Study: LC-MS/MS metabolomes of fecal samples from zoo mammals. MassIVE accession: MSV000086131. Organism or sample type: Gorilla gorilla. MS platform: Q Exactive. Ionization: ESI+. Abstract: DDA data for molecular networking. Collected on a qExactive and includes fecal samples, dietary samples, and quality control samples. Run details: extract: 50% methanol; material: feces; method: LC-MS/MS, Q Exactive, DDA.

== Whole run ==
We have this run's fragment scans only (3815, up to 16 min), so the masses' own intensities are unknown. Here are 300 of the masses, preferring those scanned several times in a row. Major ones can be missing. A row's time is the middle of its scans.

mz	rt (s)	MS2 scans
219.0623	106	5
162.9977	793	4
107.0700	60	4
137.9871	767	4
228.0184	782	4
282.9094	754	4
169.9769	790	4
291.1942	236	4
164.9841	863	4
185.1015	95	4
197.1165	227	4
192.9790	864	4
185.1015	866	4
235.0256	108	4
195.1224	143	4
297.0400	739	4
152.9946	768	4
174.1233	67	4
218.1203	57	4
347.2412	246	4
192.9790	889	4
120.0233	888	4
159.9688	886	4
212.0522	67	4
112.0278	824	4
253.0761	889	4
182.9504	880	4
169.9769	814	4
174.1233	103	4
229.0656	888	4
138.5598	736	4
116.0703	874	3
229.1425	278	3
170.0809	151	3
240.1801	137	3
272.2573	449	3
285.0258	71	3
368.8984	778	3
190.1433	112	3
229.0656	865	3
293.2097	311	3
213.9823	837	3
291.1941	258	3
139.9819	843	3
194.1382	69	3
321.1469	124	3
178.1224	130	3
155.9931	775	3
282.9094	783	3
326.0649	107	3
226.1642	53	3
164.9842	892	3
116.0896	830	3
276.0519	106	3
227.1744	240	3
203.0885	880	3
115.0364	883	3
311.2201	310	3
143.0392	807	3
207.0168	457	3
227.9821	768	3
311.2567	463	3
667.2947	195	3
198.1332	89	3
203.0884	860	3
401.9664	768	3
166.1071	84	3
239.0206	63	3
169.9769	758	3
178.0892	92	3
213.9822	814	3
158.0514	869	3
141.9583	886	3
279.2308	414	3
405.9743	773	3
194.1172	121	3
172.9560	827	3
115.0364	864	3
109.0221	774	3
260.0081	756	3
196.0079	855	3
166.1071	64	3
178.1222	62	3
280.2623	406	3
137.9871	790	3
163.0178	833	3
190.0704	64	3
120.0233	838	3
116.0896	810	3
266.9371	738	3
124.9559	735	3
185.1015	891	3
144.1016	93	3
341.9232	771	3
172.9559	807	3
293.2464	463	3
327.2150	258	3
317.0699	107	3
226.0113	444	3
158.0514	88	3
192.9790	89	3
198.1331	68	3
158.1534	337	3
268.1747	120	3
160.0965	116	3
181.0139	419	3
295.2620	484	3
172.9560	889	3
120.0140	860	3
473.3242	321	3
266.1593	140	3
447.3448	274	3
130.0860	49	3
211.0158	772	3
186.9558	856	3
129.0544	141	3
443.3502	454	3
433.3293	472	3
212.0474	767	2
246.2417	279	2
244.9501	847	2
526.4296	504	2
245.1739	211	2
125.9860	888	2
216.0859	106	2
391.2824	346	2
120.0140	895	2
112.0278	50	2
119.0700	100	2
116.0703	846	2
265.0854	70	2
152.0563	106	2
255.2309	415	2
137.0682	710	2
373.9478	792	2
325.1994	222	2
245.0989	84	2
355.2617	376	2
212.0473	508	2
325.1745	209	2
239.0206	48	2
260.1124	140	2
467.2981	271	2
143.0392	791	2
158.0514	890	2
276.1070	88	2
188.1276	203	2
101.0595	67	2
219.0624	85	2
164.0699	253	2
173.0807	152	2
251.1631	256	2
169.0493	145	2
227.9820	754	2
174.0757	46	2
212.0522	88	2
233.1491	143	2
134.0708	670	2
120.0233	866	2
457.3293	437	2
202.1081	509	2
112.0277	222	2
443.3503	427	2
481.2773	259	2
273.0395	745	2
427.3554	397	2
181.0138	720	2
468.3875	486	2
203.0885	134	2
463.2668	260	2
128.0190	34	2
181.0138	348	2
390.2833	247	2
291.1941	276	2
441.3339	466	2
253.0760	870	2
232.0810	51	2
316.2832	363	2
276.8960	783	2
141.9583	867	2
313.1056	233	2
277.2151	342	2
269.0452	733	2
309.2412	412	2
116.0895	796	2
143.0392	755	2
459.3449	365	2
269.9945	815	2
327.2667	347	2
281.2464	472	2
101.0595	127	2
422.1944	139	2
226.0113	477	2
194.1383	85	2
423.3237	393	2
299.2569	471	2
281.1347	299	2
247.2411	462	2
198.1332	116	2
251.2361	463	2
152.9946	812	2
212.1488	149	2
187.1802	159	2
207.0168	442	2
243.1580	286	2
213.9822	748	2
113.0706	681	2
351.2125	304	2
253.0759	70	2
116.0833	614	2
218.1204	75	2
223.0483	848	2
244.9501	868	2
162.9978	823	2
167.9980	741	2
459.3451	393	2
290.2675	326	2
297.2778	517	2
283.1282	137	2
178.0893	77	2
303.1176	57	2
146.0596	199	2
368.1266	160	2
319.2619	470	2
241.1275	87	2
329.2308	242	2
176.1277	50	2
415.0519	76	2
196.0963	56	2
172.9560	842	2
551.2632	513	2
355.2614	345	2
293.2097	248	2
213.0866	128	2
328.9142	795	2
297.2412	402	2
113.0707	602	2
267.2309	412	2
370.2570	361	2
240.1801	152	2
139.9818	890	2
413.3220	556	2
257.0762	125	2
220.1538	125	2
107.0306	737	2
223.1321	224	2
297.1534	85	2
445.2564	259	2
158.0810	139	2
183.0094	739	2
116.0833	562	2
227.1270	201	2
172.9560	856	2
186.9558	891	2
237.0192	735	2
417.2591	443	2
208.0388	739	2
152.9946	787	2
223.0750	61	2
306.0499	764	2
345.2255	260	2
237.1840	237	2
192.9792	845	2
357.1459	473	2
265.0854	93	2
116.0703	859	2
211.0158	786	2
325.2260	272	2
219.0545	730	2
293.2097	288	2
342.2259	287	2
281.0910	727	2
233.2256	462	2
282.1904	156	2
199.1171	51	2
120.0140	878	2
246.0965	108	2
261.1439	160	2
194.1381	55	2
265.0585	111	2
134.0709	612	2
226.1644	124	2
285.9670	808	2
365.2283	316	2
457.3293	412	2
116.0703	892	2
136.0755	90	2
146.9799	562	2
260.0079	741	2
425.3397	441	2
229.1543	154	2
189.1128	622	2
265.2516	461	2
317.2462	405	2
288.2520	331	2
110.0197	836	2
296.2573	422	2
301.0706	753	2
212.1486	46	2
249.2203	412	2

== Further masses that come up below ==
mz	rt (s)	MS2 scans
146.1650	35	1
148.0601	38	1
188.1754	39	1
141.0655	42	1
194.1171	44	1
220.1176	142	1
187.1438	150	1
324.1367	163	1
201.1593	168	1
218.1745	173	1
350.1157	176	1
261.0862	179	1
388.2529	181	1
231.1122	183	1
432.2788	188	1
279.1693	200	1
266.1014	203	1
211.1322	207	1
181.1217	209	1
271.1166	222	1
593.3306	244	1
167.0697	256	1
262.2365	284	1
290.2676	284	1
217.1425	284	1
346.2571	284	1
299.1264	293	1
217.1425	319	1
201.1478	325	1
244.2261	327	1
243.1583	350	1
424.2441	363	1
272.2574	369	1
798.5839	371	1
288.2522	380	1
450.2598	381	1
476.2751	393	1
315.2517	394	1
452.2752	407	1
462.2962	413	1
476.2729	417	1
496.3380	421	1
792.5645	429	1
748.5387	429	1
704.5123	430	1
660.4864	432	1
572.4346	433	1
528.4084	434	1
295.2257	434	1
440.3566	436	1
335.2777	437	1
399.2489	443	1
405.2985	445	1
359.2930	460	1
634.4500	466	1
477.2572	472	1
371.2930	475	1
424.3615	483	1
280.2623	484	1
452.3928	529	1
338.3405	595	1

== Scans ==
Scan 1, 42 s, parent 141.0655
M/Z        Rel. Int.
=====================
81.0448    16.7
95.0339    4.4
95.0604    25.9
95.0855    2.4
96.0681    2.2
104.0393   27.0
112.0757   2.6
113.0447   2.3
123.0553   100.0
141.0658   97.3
[M+H]+ of C6H8N2O2; best candidate, uncertain: imidazole propionate, O=C(O)CCc1c[nH]cn1.
Annotated peaks: 141.0658 precursor; 123.0553 C6H7N2O+ loss of H2O; 95.0604 C5H7N2+ loss of CH2O2; 81.0448 C4H5N2+ loss of C2H4O2
Structure candidates for C6H8N2O2 [M+H]+, most likely first: imidazole propionate, O=C(O)CCc1c[nH]cn1, p=0.52; 2-(1,2-dihydropyrazin-2-yl)acetic acid, O=C(O)CC1C=NC=CN1, p=0.05; not listed, p=0.43

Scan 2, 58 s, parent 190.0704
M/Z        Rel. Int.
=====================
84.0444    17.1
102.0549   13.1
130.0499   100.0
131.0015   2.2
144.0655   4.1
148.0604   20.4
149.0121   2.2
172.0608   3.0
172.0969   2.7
Neutral formula C7H11NO5 ([M+H]+); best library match N-acetyl-dl-glutamic acid, SMILES CC(O)=NC(CCC(=O)O)C(=O)O.
Annotated peaks: 172.0608 C7H10NO4+ loss of H2O; 148.0604 C5H10NO4+ loss of C2H2O; 144.0655 C6H10NO3+ loss of CH2O2; 130.0499 C5H8NO3+ loss of C2H4O2; 102.0549 C4H8NO2+ loss of C3H4O3; 84.0444 C4H6NO+

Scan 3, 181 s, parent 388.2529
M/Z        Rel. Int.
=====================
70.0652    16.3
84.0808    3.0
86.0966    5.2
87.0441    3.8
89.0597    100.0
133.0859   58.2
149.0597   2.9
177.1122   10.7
Likely Octaethylene glycol, OCCOCCOCCOCCOCCOCCOCCOCCO (C16H34O9, [M+NH4]+).
Annotated peaks: 177.1122 C8H17O4+; 133.0859 C6H13O3+; 89.0597 C4H9O2+
Structure candidates for C16H34O9 [M+NH4]+, most likely first: Octaethylene glycol, OCCOCCOCCOCCOCCOCCOCCOCCO, p=0.89; not listed, p=0.11

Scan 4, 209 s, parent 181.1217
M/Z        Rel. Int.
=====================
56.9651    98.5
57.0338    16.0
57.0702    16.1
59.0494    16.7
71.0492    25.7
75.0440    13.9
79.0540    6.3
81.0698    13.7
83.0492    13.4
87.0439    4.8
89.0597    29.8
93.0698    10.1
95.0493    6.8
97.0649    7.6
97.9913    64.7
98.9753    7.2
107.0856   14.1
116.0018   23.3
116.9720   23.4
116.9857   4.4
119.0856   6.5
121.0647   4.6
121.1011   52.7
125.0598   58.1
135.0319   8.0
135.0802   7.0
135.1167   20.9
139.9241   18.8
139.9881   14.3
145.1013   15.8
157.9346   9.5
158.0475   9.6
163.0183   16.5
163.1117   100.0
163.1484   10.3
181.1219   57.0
[M+H]+ of C11H16O2; a weak lead is Dihydroactinidiolide, CC1(C)CCCC2(C)OC(=O)C=C12 or something close to it.
Annotated peaks: 181.1219 precursor; 163.1117 C11H15O+ loss of H2O; 145.1013 C11H13+ loss of 2 H2O; 135.1167 C10H15+ loss of CH2O2; 135.0802 C9H11O+ loss of C2H6O; 125.0598 C7H9O2+ loss of C4H8; 121.1011 C9H13+ loss of C2H4O2; 121.0647 C8H9O+ loss of C3H8O; 119.0856 C9H11+ loss of C2H6O2; 107.0856 C8H11+ loss of C3H6O2; 97.0649 C6H9O+ loss of C5H8O; 95.0493 C6H7O+ loss of C5H10O; 93.0698 C7H9+ loss of C4H8O2; 87.0439 C4H7O2+ loss of C7H10; 83.0492 C5H7O+ loss of C6H10O; 81.0698 C6H9+; 79.0540 C6H7+; 75.0440 C3H7O2+; 71.0492 C4H7O+; 59.0494 C3H7O+; 57.0702 C4H9+; 57.0338 C3H5O+
Structure candidates for C11H16O2 [M+H]+, most likely first: Dihydroactinidiolide, CC1(C)CCCC2(C)OC(=O)C=C12, p=0.23; 3,6,6-trimethyl-4,5,7,7a-tetrahydro-1-benzofuran-2-one, CC1=C2CCC(C)(C)CC2OC1=O, p=0.09; not listed, p=0.68

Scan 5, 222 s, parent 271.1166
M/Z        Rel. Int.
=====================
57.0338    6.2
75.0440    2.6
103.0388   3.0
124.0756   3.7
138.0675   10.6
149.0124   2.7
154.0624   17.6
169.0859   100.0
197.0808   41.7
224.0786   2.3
[M+H]+ of C13H18O6; best candidate, uncertain: [2-(3,4,5-trimethoxyphenyl)-1,3-dioxolan-4-yl]methanol, COc1cc(C2OCC(CO)O2)cc(OC)c1OC.
Annotated peaks: 197.0808 C10H13O4+ loss of C3H6O2; 169.0859 C9H13O3+; 154.0624 C8H10O3+•; 138.0675 C8H10O2+•; 57.0338 C3H5O+
Structure candidates for C13H18O6 [M+H]+, most likely first: [2-(3,4,5-trimethoxyphenyl)-1,3-dioxolan-4-yl]methanol, COc1cc(C2OCC(CO)O2)cc(OC)c1OC, p=0.56; not listed, p=0.44

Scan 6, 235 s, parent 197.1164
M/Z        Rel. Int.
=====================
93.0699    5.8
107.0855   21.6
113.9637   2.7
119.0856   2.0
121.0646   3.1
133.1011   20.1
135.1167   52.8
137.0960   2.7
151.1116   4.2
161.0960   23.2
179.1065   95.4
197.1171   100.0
[M+H]+, C11H16O3, CC1(C)CC(O)CC2(C)OC(=O)C=C12, Loliolide [level 2].
Annotated peaks: 197.1171 precursor; 179.1065 C11H15O2+ loss of H2O; 161.0960 C11H13O+ loss of 2 H2O; 151.1116 C10H15O+ loss of CH2O2; 137.0960 C9H13O+ loss of C2H4O2; 135.1167 C10H15+ loss of CH2O3; 133.1011 C10H13+ loss of CH2O2 + H2O; 121.0646 C8H9O+ loss of C3H8O2; 119.0856 C9H11+ loss of C2H6O3; 107.0855 C8H11+ loss of C3H6O3; 93.0699 C7H9+

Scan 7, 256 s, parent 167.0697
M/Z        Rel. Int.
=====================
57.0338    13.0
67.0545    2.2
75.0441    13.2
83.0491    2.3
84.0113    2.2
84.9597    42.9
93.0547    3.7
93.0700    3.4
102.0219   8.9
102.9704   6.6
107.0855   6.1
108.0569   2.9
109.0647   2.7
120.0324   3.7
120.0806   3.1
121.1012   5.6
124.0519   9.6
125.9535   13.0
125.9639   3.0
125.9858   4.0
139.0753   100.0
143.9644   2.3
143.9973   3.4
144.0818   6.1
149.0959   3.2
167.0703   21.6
[M+H]+ of C9H10O3; best candidate, uncertain: 3,4-Dimethoxybenzaldehyde, COc1ccc(C=O)cc1OC.
Annotated peaks: 167.0703 precursor; 139.0753 C8H11O2+ loss of CO; 75.0441 C3H7O2+ loss of C6H4O; 57.0338 C3H5O+
Structure candidates for C9H10O3 [M+H]+, most likely first: 3,4-Dimethoxybenzaldehyde, COc1ccc(C=O)cc1OC, p=0.51; 3,5-Dimethoxybenzaldehyde, COc1cc(C=O)cc(OC)c1, p=0.12; not listed, p=0.37

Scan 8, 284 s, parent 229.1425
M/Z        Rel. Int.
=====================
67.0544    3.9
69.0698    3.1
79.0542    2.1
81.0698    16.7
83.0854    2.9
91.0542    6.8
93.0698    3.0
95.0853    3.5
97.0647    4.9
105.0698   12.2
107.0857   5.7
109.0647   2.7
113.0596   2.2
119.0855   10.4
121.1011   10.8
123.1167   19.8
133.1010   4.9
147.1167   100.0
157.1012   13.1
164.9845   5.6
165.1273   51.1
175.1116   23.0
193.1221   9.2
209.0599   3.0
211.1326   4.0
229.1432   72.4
Level 3: C12H20O4 | [M+H]+ | FA 12:2;O2 or isomer.
Annotated peaks: 229.1432 precursor; 193.1221 C12H17O2+ loss of 2 H2O; 175.1116 C12H15O+ loss of 3 H2O; 165.1273 C11H17O+ loss of CH2O2 + H2O; 157.1012 C12H13+; 147.1167 C11H15+; 133.1010 C10H13+; 123.1167 C9H15+; 121.1011 C9H13+; 119.0855 C9H11+; 113.0596 C6H9O2+; 109.0647 C7H9O+; 107.0857 C8H11+; 105.0698 C8H9+; 97.0647 C6H9O+; 95.0853 C7H11+; 93.0698 C7H9+; 91.0542 C7H7+; 83.0854 C6H11+; 81.0698 C6H9+; 79.0542 C6H7+; 69.0698 C5H9+; 67.0544 C5H7+

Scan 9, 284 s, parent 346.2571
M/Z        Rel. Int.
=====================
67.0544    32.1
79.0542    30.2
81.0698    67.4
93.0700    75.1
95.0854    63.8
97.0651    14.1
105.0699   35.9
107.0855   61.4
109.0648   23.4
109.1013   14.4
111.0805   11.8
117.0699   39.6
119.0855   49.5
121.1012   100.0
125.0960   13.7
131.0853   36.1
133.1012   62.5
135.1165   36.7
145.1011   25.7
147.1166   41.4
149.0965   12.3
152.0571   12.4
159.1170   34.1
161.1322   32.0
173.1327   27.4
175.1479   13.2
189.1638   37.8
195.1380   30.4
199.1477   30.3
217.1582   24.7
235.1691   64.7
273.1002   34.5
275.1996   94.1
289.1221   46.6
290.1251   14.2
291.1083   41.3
A weak lead: FA 18:2;O3, C18H32O5, [M+NH4]+.
Annotated peaks: 275.1996 C18H27O2+; 235.1691 C15H23O2+; 217.1582 C15H21O+; 199.1477 C15H19+; 189.1638 C14H21+; 175.1479 C13H19+; 173.1327 C13H17+; 161.1322 C12H17+; 159.1170 C12H15+; 149.0965 C10H13O+; 147.1166 C11H15+; 145.1011 C11H13+; 135.1165 C10H15+; 133.1012 C10H13+; 131.0853 C10H11+; 125.0960 C8H13O+; 121.1012 C9H13+; 119.0855 C9H11+; 117.0699 C9H9+; 111.0805 C7H11O+; 109.1013 C8H13+; 109.0648 C7H9O+; 107.0855 C8H11+; 105.0699 C8H9+; 97.0651 C6H9O+; 95.0854 C7H11+; 93.0700 C7H9+; 81.0698 C6H9+; 79.0542 C6H7+; 67.0544 C5H7+

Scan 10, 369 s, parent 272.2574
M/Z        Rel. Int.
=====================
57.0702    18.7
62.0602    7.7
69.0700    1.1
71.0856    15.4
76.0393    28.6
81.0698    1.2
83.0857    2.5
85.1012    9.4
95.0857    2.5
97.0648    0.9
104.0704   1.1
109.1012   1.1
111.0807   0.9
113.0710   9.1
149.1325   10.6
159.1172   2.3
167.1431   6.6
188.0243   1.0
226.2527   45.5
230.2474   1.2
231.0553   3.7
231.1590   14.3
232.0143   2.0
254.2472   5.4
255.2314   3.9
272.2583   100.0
[M+H]+ of C16H33NO2; a weak lead is 2-(tetradecylamino)acetic acid, CCCCCCCCCCCCCCNCC(=O)O or something close to it. Likely class: Carboxylic acids and derivatives.
Annotated peaks: 272.2583 precursor; 255.2314 C16H31O2+ loss of NH3; 254.2472 C16H32NO+ loss of H2O; 226.2527 C15H32N+ loss of CH2O2; 149.1325 C11H17+; 95.0857 C7H11+; 85.1012 C6H13+; 83.0857 C6H11+; 76.0393 C2H6NO2+; 71.0856 C5H11+; 62.0602 C2H8NO+; 57.0702 C4H9+
Structure candidates for C16H33NO2 [M+H]+, most likely first: 2-(tetradecylamino)acetic acid, CCCCCCCCCCCCCCNCC(=O)O, p=0.49; not listed, p=0.51

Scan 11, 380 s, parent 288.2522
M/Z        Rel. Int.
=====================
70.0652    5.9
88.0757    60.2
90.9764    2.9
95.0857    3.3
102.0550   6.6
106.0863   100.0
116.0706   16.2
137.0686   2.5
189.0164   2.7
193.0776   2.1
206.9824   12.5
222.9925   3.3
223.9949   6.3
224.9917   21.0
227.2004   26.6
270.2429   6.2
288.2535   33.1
Tentative: Lauryl diethanolamide (C16H33NO3, [M+H]+), CCCCCCCCCCCC(=O)N(CCO)CCO, or a close isomer. Chain, branch and double-bond positions are not determined.
Annotated peaks: 288.2535 precursor; 270.2429 C16H32NO2+ loss of H2O; 227.2004 C14H27O2+ loss of C2H7NO; 106.0863 C4H12NO2+; 88.0757 C4H10NO+; 70.0652 C4H8N+

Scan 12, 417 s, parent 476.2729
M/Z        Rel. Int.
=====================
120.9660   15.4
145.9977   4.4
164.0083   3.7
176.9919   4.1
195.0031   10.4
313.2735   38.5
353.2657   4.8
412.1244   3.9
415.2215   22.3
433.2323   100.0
LPE 16:0, C21H44NO7P, [M+Na]+ (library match).
Annotated peaks: 433.2323 C19H39NaO7P+ loss of C2H5N; 415.2215 C19H37NaO6P+ loss of C2H7NO; 353.2657 C19H38NaO4+; 313.2735 C19H37O3+; 195.0031 C3H9NaO6P+; 176.9919 C3H7NaO5P+; 164.0083 C2H8NNaO4P+; 145.9977 C2H6NNaO3P+

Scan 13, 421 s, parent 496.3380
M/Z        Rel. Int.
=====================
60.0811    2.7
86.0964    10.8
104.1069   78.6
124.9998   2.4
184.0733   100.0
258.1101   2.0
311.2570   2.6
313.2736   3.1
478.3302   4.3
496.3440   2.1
lysophosphatidylcholine; LPC 16:0; C24H50NO7P; [M+H]+.
Annotated peaks: 496.3440 precursor; 478.3302 C24H49NO6P+ loss of H2O; 184.0733 C5H15NO4P+; 104.1069 C5H14NO+; 86.0964 C5H12N+

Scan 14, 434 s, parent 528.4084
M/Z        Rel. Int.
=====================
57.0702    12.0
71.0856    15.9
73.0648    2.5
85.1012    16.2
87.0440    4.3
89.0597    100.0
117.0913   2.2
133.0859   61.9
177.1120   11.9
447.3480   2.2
Likely CCCCCCCCCCOCCOCCOCCOCCOCCOCCOCCOCCO or a close isomer (C26H54O9, [M+NH4]+).
Annotated peaks: 177.1120 C8H17O4+; 133.0859 C6H13O3+; 89.0597 C4H9O2+; 87.0440 C4H7O2+; 85.1012 C6H13+; 71.0856 C5H11+; 57.0702 C4H9+

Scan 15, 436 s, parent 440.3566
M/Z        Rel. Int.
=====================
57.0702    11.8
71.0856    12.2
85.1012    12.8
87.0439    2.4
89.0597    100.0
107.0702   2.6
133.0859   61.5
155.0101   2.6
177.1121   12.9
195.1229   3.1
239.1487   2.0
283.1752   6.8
[M+NH4]+ of C22H46O7; a weak lead is CCCCCCCCCCOCCOCCOCCOCCOCCOCCO or something close to it. Likely class: Organooxygen compounds.
Annotated peaks: 283.1752 C12H27O7+; 177.1121 C8H17O4+; 133.0859 C6H13O3+; 89.0597 C4H9O2+; 85.1012 C6H13+; 71.0856 C5H11+; 57.0702 C4H9+

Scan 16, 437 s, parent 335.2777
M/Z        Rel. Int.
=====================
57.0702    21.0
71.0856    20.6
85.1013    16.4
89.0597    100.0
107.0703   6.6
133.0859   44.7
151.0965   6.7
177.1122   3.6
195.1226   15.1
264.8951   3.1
[M+H]+ of C18H38O5; a weak lead is 2-[2-[2-(2-decoxyethoxy)ethoxy]ethoxy]ethanol, CCCCCCCCCCOCCOCCOCCOCCO or something close to it. Likely class: Organooxygen compounds.
Annotated peaks: 195.1226 C8H19O5+; 151.0965 C6H15O4+; 107.0703 C4H11O3+; 85.1013 C6H13+; 71.0856 C5H11+; 57.0702 C4H9+

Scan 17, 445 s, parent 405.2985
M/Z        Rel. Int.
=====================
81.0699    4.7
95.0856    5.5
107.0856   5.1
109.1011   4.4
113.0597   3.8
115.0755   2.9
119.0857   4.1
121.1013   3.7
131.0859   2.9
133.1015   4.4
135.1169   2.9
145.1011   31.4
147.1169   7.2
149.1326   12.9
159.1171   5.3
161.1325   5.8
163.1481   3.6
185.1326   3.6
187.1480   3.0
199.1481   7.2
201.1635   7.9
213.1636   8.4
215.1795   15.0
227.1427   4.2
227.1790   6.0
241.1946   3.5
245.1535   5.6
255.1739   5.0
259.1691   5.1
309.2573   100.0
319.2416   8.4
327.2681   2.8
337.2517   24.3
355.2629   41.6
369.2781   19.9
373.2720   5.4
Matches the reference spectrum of methyl (3alpha)-3-hydroxy-12-oxocholan-24-oate. Formula C25H40O4, ion [M+H]+, structure COC(=O)CCC(C)C1CCC2C3CCC4CC(O)CCC4(C)C3CC(=O)C12C.
Annotated peaks: 369.2781 C25H37O2+ loss of 2 H2O; 355.2629 C24H35O2+; 337.2517 C24H33O+; 327.2681 C23H35O+ loss of C2H6O3; 319.2416 C24H31+; 309.2573 C23H33+; 259.1691 C17H23O2+; 245.1535 C16H21O2+; 241.1946 C18H25+; 227.1790 C17H23+; 215.1795 C16H23+; 213.1636 C16H21+; 201.1635 C15H21+; 199.1481 C15H19+; 187.1480 C14H19+; 185.1326 C14H17+; 163.1481 C12H19+; 161.1325 C12H17+; 159.1171 C12H15+; 149.1326 C11H17+; 147.1169 C11H15+; 145.1011 C11H13+; 135.1169 C10H15+; 133.1015 C10H13+; 131.0859 C10H11+; 121.1013 C9H13+; 119.0857 C9H11+; 113.0597 C6H9O2+; 109.1011 C8H13+; 107.0856 C8H11+; 95.0856 C7H11+; 81.0699 C6H9+

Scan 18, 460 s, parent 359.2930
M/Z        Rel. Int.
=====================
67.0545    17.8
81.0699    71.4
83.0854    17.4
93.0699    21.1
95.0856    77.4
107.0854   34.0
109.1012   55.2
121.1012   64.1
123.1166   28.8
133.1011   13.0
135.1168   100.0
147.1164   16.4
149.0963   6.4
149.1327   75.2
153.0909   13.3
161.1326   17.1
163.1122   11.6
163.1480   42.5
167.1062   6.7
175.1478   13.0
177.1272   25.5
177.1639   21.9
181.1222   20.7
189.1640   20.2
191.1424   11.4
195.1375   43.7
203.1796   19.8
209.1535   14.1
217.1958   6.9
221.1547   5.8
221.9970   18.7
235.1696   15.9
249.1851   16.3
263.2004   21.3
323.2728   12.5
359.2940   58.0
[M+H-H2O]+ of Lithocholic acid (C24H40O3); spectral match. CC(CCC(=O)O)C1CCC2C3CCC4CC(O)CCC4(C)C3CCC12C.
Annotated peaks: 359.2940 precursor; 263.2004 C17H27O2+ loss of C7H12; 249.1851 C16H25O2+; 235.1696 C15H23O2+; 217.1958 C16H25+; 209.1535 C13H21O2+; 203.1796 C15H23+; 195.1375 C12H19O2+; 191.1424 C13H19O+; 189.1640 C14H21+; 181.1222 C11H17O2+; 177.1639 C13H21+; 177.1272 C12H17O+; 175.1478 C13H19+; 167.1062 C10H15O2+; 163.1480 C12H19+; 163.1122 C11H15O+; 161.1326 C12H17+; 153.0909 C9H13O2+; 149.1327 C11H17+; 149.0963 C10H13O+; 147.1164 C11H15+; 135.1168 C10H15+; 133.1011 C10H13+; 123.1166 C9H15+; 121.1012 C9H13+; 109.1012 C8H13+; 107.0854 C8H11+; 95.0856 C7H11+; 93.0699 C7H9+; 83.0854 C6H11+; 81.0699 C6H9+; 67.0545 C5H7+

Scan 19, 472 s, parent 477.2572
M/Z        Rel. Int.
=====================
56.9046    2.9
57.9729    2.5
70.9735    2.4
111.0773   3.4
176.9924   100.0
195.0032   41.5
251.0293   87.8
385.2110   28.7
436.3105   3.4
A weak lead: LPG O-15:1, C21H43O8P, [M+Na]+.
Annotated peaks: 385.2110 C18H35NaO5P+ loss of C3H8O3; 251.0293 C6H13NaO7P+; 195.0032 C3H9NaO6P+; 176.9924 C3H7NaO5P+

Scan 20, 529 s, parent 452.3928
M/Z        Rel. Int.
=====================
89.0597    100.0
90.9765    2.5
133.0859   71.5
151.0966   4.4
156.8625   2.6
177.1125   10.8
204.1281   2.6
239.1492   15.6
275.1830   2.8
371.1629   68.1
[M+NH4]+ of C24H50O6; a weak lead is CCCCCCCCCCCCCCOCCOCCOCCOCCOCCO or something close to it. Likely class: Organooxygen compounds.
Annotated peaks: 239.1492 C10H23O6+; 151.0966 C6H15O4+

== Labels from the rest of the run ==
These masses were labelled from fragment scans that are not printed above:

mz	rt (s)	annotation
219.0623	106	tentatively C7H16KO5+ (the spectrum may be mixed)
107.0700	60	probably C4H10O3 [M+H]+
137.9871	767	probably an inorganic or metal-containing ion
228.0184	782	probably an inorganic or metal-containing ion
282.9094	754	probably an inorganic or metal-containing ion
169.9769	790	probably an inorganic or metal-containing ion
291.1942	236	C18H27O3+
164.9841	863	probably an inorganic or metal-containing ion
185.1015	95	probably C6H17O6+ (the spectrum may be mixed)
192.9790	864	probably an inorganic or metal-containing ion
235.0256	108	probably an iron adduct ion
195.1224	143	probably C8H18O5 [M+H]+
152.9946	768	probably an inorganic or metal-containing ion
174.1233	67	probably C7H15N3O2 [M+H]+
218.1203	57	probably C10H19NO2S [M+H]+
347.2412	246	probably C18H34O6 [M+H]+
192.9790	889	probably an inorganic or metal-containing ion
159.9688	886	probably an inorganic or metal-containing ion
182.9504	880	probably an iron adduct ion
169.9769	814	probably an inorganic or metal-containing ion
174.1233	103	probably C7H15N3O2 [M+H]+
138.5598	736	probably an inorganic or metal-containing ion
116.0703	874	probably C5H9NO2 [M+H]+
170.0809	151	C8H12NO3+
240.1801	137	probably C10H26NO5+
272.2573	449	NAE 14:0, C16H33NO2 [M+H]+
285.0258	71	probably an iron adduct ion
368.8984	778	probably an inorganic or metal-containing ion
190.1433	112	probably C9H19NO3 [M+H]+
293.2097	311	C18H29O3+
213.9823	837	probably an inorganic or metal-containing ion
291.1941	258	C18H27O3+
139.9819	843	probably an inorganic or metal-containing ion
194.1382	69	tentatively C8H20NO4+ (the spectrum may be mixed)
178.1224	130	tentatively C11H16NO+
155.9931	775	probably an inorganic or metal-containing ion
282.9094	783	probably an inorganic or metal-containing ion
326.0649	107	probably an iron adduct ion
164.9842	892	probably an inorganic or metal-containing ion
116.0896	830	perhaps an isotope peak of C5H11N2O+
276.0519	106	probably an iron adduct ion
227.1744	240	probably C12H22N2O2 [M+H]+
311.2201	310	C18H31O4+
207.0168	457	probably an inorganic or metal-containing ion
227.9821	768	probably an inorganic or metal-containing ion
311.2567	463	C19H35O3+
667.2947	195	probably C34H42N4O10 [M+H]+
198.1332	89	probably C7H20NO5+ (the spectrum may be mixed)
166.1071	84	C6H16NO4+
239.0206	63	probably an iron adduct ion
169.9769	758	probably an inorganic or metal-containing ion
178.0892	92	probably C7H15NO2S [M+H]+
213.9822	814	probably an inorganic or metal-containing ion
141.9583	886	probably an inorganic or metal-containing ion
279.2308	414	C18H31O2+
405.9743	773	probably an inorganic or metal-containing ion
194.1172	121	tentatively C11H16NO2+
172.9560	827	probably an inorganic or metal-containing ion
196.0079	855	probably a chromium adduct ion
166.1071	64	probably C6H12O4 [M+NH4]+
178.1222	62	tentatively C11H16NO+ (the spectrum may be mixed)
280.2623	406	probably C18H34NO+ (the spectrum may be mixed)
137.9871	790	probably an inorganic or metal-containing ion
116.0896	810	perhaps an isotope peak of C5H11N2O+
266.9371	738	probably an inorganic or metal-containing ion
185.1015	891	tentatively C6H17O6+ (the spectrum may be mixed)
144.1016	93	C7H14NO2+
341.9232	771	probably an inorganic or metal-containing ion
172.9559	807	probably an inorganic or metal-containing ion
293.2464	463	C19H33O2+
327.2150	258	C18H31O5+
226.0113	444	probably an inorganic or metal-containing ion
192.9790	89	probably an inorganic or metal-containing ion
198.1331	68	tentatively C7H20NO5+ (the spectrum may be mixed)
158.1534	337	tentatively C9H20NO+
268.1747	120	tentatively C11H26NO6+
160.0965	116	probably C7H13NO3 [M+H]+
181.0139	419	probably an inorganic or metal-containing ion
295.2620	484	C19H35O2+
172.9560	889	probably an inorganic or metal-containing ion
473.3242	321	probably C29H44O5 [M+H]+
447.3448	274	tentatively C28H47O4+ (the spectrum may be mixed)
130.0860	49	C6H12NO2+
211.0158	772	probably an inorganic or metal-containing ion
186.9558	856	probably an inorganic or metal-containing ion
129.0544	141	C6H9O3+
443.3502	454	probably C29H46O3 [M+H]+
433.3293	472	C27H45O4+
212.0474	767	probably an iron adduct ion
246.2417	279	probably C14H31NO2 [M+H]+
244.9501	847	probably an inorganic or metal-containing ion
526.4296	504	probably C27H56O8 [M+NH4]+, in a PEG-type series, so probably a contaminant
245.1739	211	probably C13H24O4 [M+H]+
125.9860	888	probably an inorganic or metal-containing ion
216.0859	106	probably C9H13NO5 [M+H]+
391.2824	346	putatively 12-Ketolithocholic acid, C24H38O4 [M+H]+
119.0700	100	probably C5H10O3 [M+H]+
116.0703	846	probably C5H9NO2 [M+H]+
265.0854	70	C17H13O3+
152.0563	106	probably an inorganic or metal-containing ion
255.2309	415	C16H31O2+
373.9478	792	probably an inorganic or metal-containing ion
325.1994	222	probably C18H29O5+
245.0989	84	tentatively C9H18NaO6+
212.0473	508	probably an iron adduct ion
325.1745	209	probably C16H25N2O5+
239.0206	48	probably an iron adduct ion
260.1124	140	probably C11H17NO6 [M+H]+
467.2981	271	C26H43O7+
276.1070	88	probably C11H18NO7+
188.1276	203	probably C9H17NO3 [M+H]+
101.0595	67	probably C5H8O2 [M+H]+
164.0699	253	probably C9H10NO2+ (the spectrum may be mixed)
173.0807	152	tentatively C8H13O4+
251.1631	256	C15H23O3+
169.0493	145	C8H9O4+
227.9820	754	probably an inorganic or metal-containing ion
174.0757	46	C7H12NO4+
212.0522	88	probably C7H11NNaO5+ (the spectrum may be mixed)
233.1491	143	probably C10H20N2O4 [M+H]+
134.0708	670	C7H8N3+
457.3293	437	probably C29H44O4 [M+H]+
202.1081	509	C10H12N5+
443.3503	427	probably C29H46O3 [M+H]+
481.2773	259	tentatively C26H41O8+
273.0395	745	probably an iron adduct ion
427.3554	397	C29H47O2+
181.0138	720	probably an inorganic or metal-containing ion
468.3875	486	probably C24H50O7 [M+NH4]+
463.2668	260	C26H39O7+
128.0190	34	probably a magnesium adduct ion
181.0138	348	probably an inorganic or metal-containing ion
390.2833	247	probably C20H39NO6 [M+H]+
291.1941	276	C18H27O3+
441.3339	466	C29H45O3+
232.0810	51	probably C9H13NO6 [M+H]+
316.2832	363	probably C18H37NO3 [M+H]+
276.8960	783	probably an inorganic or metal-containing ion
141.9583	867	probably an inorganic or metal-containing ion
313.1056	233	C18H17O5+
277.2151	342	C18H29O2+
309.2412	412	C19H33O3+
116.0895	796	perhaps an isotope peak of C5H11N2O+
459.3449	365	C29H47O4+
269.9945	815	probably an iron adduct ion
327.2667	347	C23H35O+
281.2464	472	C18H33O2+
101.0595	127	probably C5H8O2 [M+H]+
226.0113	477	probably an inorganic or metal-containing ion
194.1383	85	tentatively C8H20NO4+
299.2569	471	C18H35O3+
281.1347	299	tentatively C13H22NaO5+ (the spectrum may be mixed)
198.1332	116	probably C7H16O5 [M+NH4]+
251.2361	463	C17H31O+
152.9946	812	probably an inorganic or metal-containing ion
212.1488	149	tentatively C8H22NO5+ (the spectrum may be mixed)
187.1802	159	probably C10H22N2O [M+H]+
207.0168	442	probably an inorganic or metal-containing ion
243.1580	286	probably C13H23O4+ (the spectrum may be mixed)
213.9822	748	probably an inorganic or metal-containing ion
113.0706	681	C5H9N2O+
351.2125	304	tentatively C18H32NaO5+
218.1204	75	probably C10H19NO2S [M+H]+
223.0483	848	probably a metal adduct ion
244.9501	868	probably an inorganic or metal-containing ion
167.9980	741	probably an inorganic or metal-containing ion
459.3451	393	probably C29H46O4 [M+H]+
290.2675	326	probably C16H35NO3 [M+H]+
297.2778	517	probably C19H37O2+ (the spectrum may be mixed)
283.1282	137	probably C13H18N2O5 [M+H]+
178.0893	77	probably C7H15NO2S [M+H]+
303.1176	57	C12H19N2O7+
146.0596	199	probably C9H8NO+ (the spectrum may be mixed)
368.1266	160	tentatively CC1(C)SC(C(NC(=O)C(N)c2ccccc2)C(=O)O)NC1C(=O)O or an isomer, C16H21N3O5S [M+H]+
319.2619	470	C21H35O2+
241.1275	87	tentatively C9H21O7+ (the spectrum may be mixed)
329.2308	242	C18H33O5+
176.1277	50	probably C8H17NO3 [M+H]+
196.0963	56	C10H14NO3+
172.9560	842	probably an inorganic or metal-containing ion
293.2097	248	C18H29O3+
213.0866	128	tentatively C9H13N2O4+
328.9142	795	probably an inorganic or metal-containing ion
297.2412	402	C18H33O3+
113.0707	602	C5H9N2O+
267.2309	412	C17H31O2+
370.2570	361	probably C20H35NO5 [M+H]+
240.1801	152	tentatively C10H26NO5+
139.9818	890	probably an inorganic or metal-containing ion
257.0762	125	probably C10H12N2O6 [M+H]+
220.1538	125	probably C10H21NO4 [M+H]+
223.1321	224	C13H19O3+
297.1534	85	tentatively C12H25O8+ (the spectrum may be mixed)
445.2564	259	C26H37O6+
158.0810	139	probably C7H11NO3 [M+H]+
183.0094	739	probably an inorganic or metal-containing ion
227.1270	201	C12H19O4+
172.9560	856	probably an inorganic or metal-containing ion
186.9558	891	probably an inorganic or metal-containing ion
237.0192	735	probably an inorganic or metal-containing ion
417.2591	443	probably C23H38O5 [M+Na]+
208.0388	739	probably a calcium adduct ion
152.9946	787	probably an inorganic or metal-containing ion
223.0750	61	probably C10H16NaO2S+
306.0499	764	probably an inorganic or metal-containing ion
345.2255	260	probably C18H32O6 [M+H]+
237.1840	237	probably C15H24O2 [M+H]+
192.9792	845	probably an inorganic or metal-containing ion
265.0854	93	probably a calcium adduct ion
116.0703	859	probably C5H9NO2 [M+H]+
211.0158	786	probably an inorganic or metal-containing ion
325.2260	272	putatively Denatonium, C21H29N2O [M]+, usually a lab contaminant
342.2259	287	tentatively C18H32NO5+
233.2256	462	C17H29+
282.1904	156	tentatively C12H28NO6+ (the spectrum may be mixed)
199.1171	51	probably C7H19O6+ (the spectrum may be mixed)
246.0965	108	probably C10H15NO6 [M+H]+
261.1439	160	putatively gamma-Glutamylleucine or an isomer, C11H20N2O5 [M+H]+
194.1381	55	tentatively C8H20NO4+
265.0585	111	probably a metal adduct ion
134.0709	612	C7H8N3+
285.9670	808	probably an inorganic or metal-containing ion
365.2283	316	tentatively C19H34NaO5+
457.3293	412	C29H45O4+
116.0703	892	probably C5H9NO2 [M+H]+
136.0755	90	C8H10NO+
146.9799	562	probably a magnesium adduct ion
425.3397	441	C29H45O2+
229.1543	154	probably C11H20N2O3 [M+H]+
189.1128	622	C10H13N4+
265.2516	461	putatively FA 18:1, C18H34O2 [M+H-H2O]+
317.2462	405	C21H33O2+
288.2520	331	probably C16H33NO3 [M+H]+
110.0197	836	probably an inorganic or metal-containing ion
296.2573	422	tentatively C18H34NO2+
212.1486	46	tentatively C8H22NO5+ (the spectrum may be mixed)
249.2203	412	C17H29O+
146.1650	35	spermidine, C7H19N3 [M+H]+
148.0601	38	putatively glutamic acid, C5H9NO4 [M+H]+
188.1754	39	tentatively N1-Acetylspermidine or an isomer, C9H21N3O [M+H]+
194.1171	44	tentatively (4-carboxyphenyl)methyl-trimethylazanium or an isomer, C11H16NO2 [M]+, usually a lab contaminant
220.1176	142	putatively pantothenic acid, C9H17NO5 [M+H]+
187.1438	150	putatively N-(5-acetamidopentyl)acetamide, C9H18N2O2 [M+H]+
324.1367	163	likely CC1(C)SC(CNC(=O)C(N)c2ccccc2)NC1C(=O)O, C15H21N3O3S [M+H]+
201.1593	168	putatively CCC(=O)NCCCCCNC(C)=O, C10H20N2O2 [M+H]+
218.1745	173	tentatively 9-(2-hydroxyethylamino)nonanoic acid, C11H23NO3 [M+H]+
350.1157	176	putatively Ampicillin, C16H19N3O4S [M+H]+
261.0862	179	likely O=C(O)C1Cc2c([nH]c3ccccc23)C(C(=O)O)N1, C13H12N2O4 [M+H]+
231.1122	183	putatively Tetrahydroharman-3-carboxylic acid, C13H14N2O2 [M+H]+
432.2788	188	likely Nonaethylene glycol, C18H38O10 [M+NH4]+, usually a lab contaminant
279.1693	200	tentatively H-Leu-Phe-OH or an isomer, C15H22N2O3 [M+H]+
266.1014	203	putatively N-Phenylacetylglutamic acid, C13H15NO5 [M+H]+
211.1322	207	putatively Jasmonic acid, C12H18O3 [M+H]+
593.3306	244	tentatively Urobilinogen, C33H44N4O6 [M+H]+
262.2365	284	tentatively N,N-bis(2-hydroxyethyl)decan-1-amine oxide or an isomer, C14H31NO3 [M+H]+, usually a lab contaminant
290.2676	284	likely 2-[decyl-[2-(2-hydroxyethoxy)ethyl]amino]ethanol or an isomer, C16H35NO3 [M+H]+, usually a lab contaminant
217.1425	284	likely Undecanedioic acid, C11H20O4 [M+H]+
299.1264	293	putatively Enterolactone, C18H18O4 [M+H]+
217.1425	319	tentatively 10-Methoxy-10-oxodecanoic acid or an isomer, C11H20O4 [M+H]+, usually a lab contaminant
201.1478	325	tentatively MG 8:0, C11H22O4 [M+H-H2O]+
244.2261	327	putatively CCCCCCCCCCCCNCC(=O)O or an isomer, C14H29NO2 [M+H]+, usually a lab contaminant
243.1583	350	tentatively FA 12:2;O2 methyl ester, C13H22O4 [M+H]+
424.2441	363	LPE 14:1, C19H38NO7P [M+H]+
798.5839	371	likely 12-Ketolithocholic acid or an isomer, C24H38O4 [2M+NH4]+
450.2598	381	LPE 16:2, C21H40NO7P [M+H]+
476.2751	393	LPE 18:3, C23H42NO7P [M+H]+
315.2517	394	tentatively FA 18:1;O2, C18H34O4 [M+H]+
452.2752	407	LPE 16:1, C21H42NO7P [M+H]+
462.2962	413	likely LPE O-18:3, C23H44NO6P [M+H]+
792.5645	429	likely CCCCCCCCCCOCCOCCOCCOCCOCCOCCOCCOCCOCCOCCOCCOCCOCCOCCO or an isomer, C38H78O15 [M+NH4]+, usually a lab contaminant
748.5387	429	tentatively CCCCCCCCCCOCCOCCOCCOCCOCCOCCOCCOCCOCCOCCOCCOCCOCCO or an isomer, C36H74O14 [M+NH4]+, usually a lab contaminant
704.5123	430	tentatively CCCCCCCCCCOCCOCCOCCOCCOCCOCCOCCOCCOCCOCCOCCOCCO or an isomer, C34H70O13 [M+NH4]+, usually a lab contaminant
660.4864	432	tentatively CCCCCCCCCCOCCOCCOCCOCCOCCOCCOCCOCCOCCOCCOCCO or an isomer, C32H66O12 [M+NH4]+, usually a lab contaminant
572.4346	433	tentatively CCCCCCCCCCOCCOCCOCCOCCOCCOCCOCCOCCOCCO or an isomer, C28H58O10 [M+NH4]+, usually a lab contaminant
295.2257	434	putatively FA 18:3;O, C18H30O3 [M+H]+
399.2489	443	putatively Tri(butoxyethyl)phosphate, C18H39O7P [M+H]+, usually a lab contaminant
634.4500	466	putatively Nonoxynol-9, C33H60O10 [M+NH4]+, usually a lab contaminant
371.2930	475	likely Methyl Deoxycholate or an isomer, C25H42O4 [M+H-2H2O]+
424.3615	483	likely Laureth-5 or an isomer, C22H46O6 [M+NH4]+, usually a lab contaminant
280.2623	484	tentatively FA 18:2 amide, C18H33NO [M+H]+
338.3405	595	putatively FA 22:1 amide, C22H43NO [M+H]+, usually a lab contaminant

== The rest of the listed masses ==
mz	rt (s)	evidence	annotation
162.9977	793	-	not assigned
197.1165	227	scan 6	putatively Loliolide, C11H16O3 [M+H]+
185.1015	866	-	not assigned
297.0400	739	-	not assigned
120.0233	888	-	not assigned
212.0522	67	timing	probably [M+Na]+ of the molecule that gives 190.0704 (putatively N-acetyl-dl-glutamic acid)
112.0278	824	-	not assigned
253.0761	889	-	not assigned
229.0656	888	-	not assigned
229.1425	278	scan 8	tentatively FA 12:2;O2 or an isomer, C12H20O4 [M+H]+
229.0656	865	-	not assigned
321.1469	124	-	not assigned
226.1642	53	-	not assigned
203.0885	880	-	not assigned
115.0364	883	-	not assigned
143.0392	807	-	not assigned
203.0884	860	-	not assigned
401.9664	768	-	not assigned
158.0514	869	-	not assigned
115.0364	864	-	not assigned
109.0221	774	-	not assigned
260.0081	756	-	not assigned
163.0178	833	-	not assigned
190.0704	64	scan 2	putatively N-acetyl-dl-glutamic acid, C7H11NO5 [M+H]+
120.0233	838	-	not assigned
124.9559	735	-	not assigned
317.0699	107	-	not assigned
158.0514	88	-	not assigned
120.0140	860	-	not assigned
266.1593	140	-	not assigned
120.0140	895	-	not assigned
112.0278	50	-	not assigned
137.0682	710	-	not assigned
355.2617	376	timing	probably [M+H-2H2O]+ of the molecule that gives 798.5839 (likely 12-Ketolithocholic acid or an isomer)
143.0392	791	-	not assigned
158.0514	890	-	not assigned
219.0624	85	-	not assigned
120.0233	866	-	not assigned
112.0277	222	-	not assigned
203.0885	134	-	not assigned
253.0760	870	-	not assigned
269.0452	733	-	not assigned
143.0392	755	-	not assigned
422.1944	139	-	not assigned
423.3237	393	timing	probably [M+H-2H2O]+ of the molecule that gives 459.3451 (C29H46O4)
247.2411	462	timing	probably [M+H-2H2O]+ of the molecule that gives 265.2516 (putatively FA 18:1)
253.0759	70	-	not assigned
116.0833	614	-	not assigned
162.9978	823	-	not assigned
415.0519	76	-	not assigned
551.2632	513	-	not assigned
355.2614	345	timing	probably [M+H-2H2O]+ of the molecule that gives 391.2824 (putatively 12-Ketolithocholic acid)
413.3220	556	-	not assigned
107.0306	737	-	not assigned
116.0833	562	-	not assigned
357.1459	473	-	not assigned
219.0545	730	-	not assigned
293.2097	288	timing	probably [M+H-2H2O]+ of the molecule that gives 346.2571 (tentatively FA 18:2;O3)
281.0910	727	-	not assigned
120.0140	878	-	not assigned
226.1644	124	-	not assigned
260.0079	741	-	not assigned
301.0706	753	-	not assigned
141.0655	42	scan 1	tentatively imidazole propionate, C6H8N2O2 [M+H]+
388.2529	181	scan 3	likely Octaethylene glycol, C16H34O9 [M+NH4]+, usually a lab contaminant
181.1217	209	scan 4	tentatively Dihydroactinidiolide or an isomer, C11H16O2 [M+H]+
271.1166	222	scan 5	tentatively [2-(3,4,5-trimethoxyphenyl)-1,3-dioxolan-4-yl]methanol, C13H18O6 [M+H]+
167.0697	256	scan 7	tentatively 3,4-Dimethoxybenzaldehyde, C9H10O3 [M+H]+
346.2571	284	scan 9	tentatively FA 18:2;O3, C18H32O5 [M+NH4]+
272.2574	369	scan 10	tentatively 2-(tetradecylamino)acetic acid or an isomer, C16H33NO2 [M+H]+
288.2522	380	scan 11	tentatively Lauryl diethanolamide or an isomer, C16H33NO3 [M+H]+, usually a lab contaminant
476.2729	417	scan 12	putatively LPE 16:0, C21H44NO7P [M+Na]+
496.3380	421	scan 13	LPC 16:0, C24H50NO7P [M+H]+
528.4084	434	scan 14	likely CCCCCCCCCCOCCOCCOCCOCCOCCOCCOCCOCCO or an isomer, C26H54O9 [M+NH4]+, usually a lab contaminant
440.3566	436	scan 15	tentatively CCCCCCCCCCOCCOCCOCCOCCOCCOCCO or an isomer, C22H46O7 [M+NH4]+, usually a lab contaminant
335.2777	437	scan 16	tentatively 2-[2-[2-(2-decoxyethoxy)ethoxy]ethoxy]ethanol or an isomer, C18H38O5 [M+H]+, usually a lab contaminant
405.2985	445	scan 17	putatively methyl (3alpha)-3-hydroxy-12-oxocholan-24-oate, C25H40O4 [M+H]+
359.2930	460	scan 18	putatively Lithocholic acid, C24H40O3 [M+H-H2O]+
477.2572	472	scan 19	tentatively LPG O-15:1, C21H43O8P [M+Na]+
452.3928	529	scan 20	tentatively CCCCCCCCCCCCCCOCCOCCOCCOCCOCCO or an isomer, C24H50O6 [M+NH4]+, usually a lab contaminant

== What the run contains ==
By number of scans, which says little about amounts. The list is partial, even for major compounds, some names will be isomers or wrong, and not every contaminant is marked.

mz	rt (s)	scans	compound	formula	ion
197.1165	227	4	putatively Loliolide	C11H16O3	[M+H]+
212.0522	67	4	putatively N-acetyl-dl-glutamic acid	C7H11NO5	probably [M+Na]+
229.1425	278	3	tentatively FA 12:2;O2 or an isomer	C12H20O4	[M+H]+
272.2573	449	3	NAE 14:0	C16H33NO2	[M+H]+
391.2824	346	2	putatively 12-Ketolithocholic acid	C24H38O4	[M+H]+
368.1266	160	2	tentatively CC1(C)SC(C(NC(=O)C(N)c2ccccc2)C(=O)O)NC1C(=O)O or an isomer	C16H21N3O5S	[M+H]+
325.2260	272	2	putatively Denatonium, usually a lab contaminant	C21H29N2O	[M]+
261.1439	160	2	putatively gamma-Glutamylleucine or an isomer	C11H20N2O5	[M+H]+
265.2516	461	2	putatively FA 18:1	C18H34O2	[M+H-H2O]+
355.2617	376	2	likely 12-Ketolithocholic acid or an isomer	C24H38O4	probably [M+H-2H2O]+
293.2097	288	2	tentatively FA 18:2;O3	C18H32O5	probably [M+H-2H2O]+
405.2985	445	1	putatively methyl (3alpha)-3-hydroxy-12-oxocholan-24-oate	C25H40O4	[M+H]+
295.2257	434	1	putatively FA 18:3;O	C18H30O3	[M+H]+
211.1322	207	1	putatively Jasmonic acid	C12H18O3	[M+H]+
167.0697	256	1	tentatively 3,4-Dimethoxybenzaldehyde	C9H10O3	[M+H]+
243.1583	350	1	tentatively FA 12:2;O2 methyl ester	C13H22O4	[M+H]+
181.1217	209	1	tentatively Dihydroactinidiolide or an isomer	C11H16O2	[M+H]+
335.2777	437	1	tentatively 2-[2-[2-(2-decoxyethoxy)ethoxy]ethoxy]ethanol or an isomer, usually a lab contaminant	C18H38O5	[M+H]+
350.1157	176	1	putatively Ampicillin	C16H19N3O4S	[M+H]+
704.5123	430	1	tentatively CCCCCCCCCCOCCOCCOCCOCCOCCOCCOCCOCCOCCOCCOCCOCCO or an isomer, usually a lab contaminant	C34H70O13	[M+NH4]+
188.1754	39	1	tentatively N1-Acetylspermidine or an isomer	C9H21N3O	[M+H]+
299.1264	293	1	putatively Enterolactone	C18H18O4	[M+H]+
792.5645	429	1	likely CCCCCCCCCCOCCOCCOCCOCCOCCOCCOCCOCCOCCOCCOCCOCCOCCOCCO or an isomer, usually a lab contaminant	C38H78O15	[M+NH4]+
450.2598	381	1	LPE 16:2	C21H40NO7P	[M+H]+
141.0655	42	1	tentatively imidazole propionate	C6H8N2O2	[M+H]+
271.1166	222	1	tentatively [2-(3,4,5-trimethoxyphenyl)-1,3-dioxolan-4-yl]methanol	C13H18O6	[M+H]+
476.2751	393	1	LPE 18:3	C23H42NO7P	[M+H]+
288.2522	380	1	tentatively Lauryl diethanolamide or an isomer, usually a lab contaminant	C16H33NO3	[M+H]+
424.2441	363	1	LPE 14:1	C19H38NO7P	[M+H]+
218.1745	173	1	tentatively 9-(2-hydroxyethylamino)nonanoic acid	C11H23NO3	[M+H]+
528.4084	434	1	likely CCCCCCCCCCOCCOCCOCCOCCOCCOCCOCCOCCO or an isomer, usually a lab contaminant	C26H54O9	[M+NH4]+
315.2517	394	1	tentatively FA 18:1;O2	C18H34O4	[M+H]+
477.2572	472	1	tentatively LPG O-15:1	C21H43O8P	[M+Na]+
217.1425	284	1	likely Undecanedioic acid	C11H20O4	[M+H]+
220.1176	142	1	putatively pantothenic acid	C9H17NO5	[M+H]+
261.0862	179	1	likely O=C(O)C1Cc2c([nH]c3ccccc23)C(C(=O)O)N1	C13H12N2O4	[M+H]+
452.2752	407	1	LPE 16:1	C21H42NO7P	[M+H]+
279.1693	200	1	tentatively H-Leu-Phe-OH or an isomer	C15H22N2O3	[M+H]+
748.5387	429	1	tentatively CCCCCCCCCCOCCOCCOCCOCCOCCOCCOCCOCCOCCOCCOCCOCCOCCO or an isomer, usually a lab contaminant	C36H74O14	[M+NH4]+
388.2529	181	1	likely Octaethylene glycol, usually a lab contaminant	C16H34O9	[M+NH4]+
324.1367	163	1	likely CC1(C)SC(CNC(=O)C(N)c2ccccc2)NC1C(=O)O	C15H21N3O3S	[M+H]+
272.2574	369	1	tentatively 2-(tetradecylamino)acetic acid or an isomer	C16H33NO2	[M+H]+
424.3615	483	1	likely Laureth-5 or an isomer, usually a lab contaminant	C22H46O6	[M+NH4]+
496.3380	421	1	LPC 16:0	C24H50NO7P	[M+H]+
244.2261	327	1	putatively CCCCCCCCCCCCNCC(=O)O or an isomer, usually a lab contaminant	C14H29NO2	[M+H]+
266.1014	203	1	putatively N-Phenylacetylglutamic acid	C13H15NO5	[M+H]+
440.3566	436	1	tentatively CCCCCCCCCCOCCOCCOCCOCCOCCOCCO or an isomer, usually a lab contaminant	C22H46O7	[M+NH4]+
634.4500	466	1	putatively Nonoxynol-9, usually a lab contaminant	C33H60O10	[M+NH4]+
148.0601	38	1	putatively glutamic acid	C5H9NO4	[M+H]+
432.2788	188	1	likely Nonaethylene glycol, usually a lab contaminant	C18H38O10	[M+NH4]+
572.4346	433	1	tentatively CCCCCCCCCCOCCOCCOCCOCCOCCOCCOCCOCCOCCO or an isomer, usually a lab contaminant	C28H58O10	[M+NH4]+
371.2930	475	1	likely Methyl Deoxycholate or an isomer	C25H42O4	[M+H-2H2O]+
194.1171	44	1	tentatively (4-carboxyphenyl)methyl-trimethylazanium or an isomer, usually a lab contaminant	C11H16NO2	[M]+
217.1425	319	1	tentatively 10-Methoxy-10-oxodecanoic acid or an isomer, usually a lab contaminant	C11H20O4	[M+H]+
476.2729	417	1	putatively LPE 16:0	C21H44NO7P	[M+Na]+
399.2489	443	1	putatively Tri(butoxyethyl)phosphate, usually a lab contaminant	C18H39O7P	[M+H]+
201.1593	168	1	putatively CCC(=O)NCCCCCNC(C)=O	C10H20N2O2	[M+H]+
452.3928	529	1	tentatively CCCCCCCCCCCCCCOCCOCCOCCOCCOCCO or an isomer, usually a lab contaminant	C24H50O6	[M+NH4]+
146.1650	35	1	spermidine	C7H19N3	[M+H]+
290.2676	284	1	likely 2-[decyl-[2-(2-hydroxyethoxy)ethyl]amino]ethanol or an isomer, usually a lab contaminant	C16H35NO3	[M+H]+
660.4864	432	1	tentatively CCCCCCCCCCOCCOCCOCCOCCOCCOCCOCCOCCOCCOCCOCCO or an isomer, usually a lab contaminant	C32H66O12	[M+NH4]+
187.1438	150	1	putatively N-(5-acetamidopentyl)acetamide	C9H18N2O2	[M+H]+
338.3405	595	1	putatively FA 22:1 amide, usually a lab contaminant	C22H43NO	[M+H]+
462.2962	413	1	likely LPE O-18:3	C23H44NO6P	[M+H]+
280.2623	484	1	tentatively FA 18:2 amide	C18H33NO	[M+H]+
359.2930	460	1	putatively Lithocholic acid	C24H40O3	[M+H-H2O]+
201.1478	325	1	tentatively MG 8:0	C11H22O4	[M+H-H2O]+
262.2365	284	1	tentatively N,N-bis(2-hydroxyethyl)decan-1-amine oxide or an isomer, usually a lab contaminant	C14H31NO3	[M+H]+
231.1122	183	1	putatively Tetrahydroharman-3-carboxylic acid	C13H14N2O2	[M+H]+
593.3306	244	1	tentatively Urobilinogen	C33H44N4O6	[M+H]+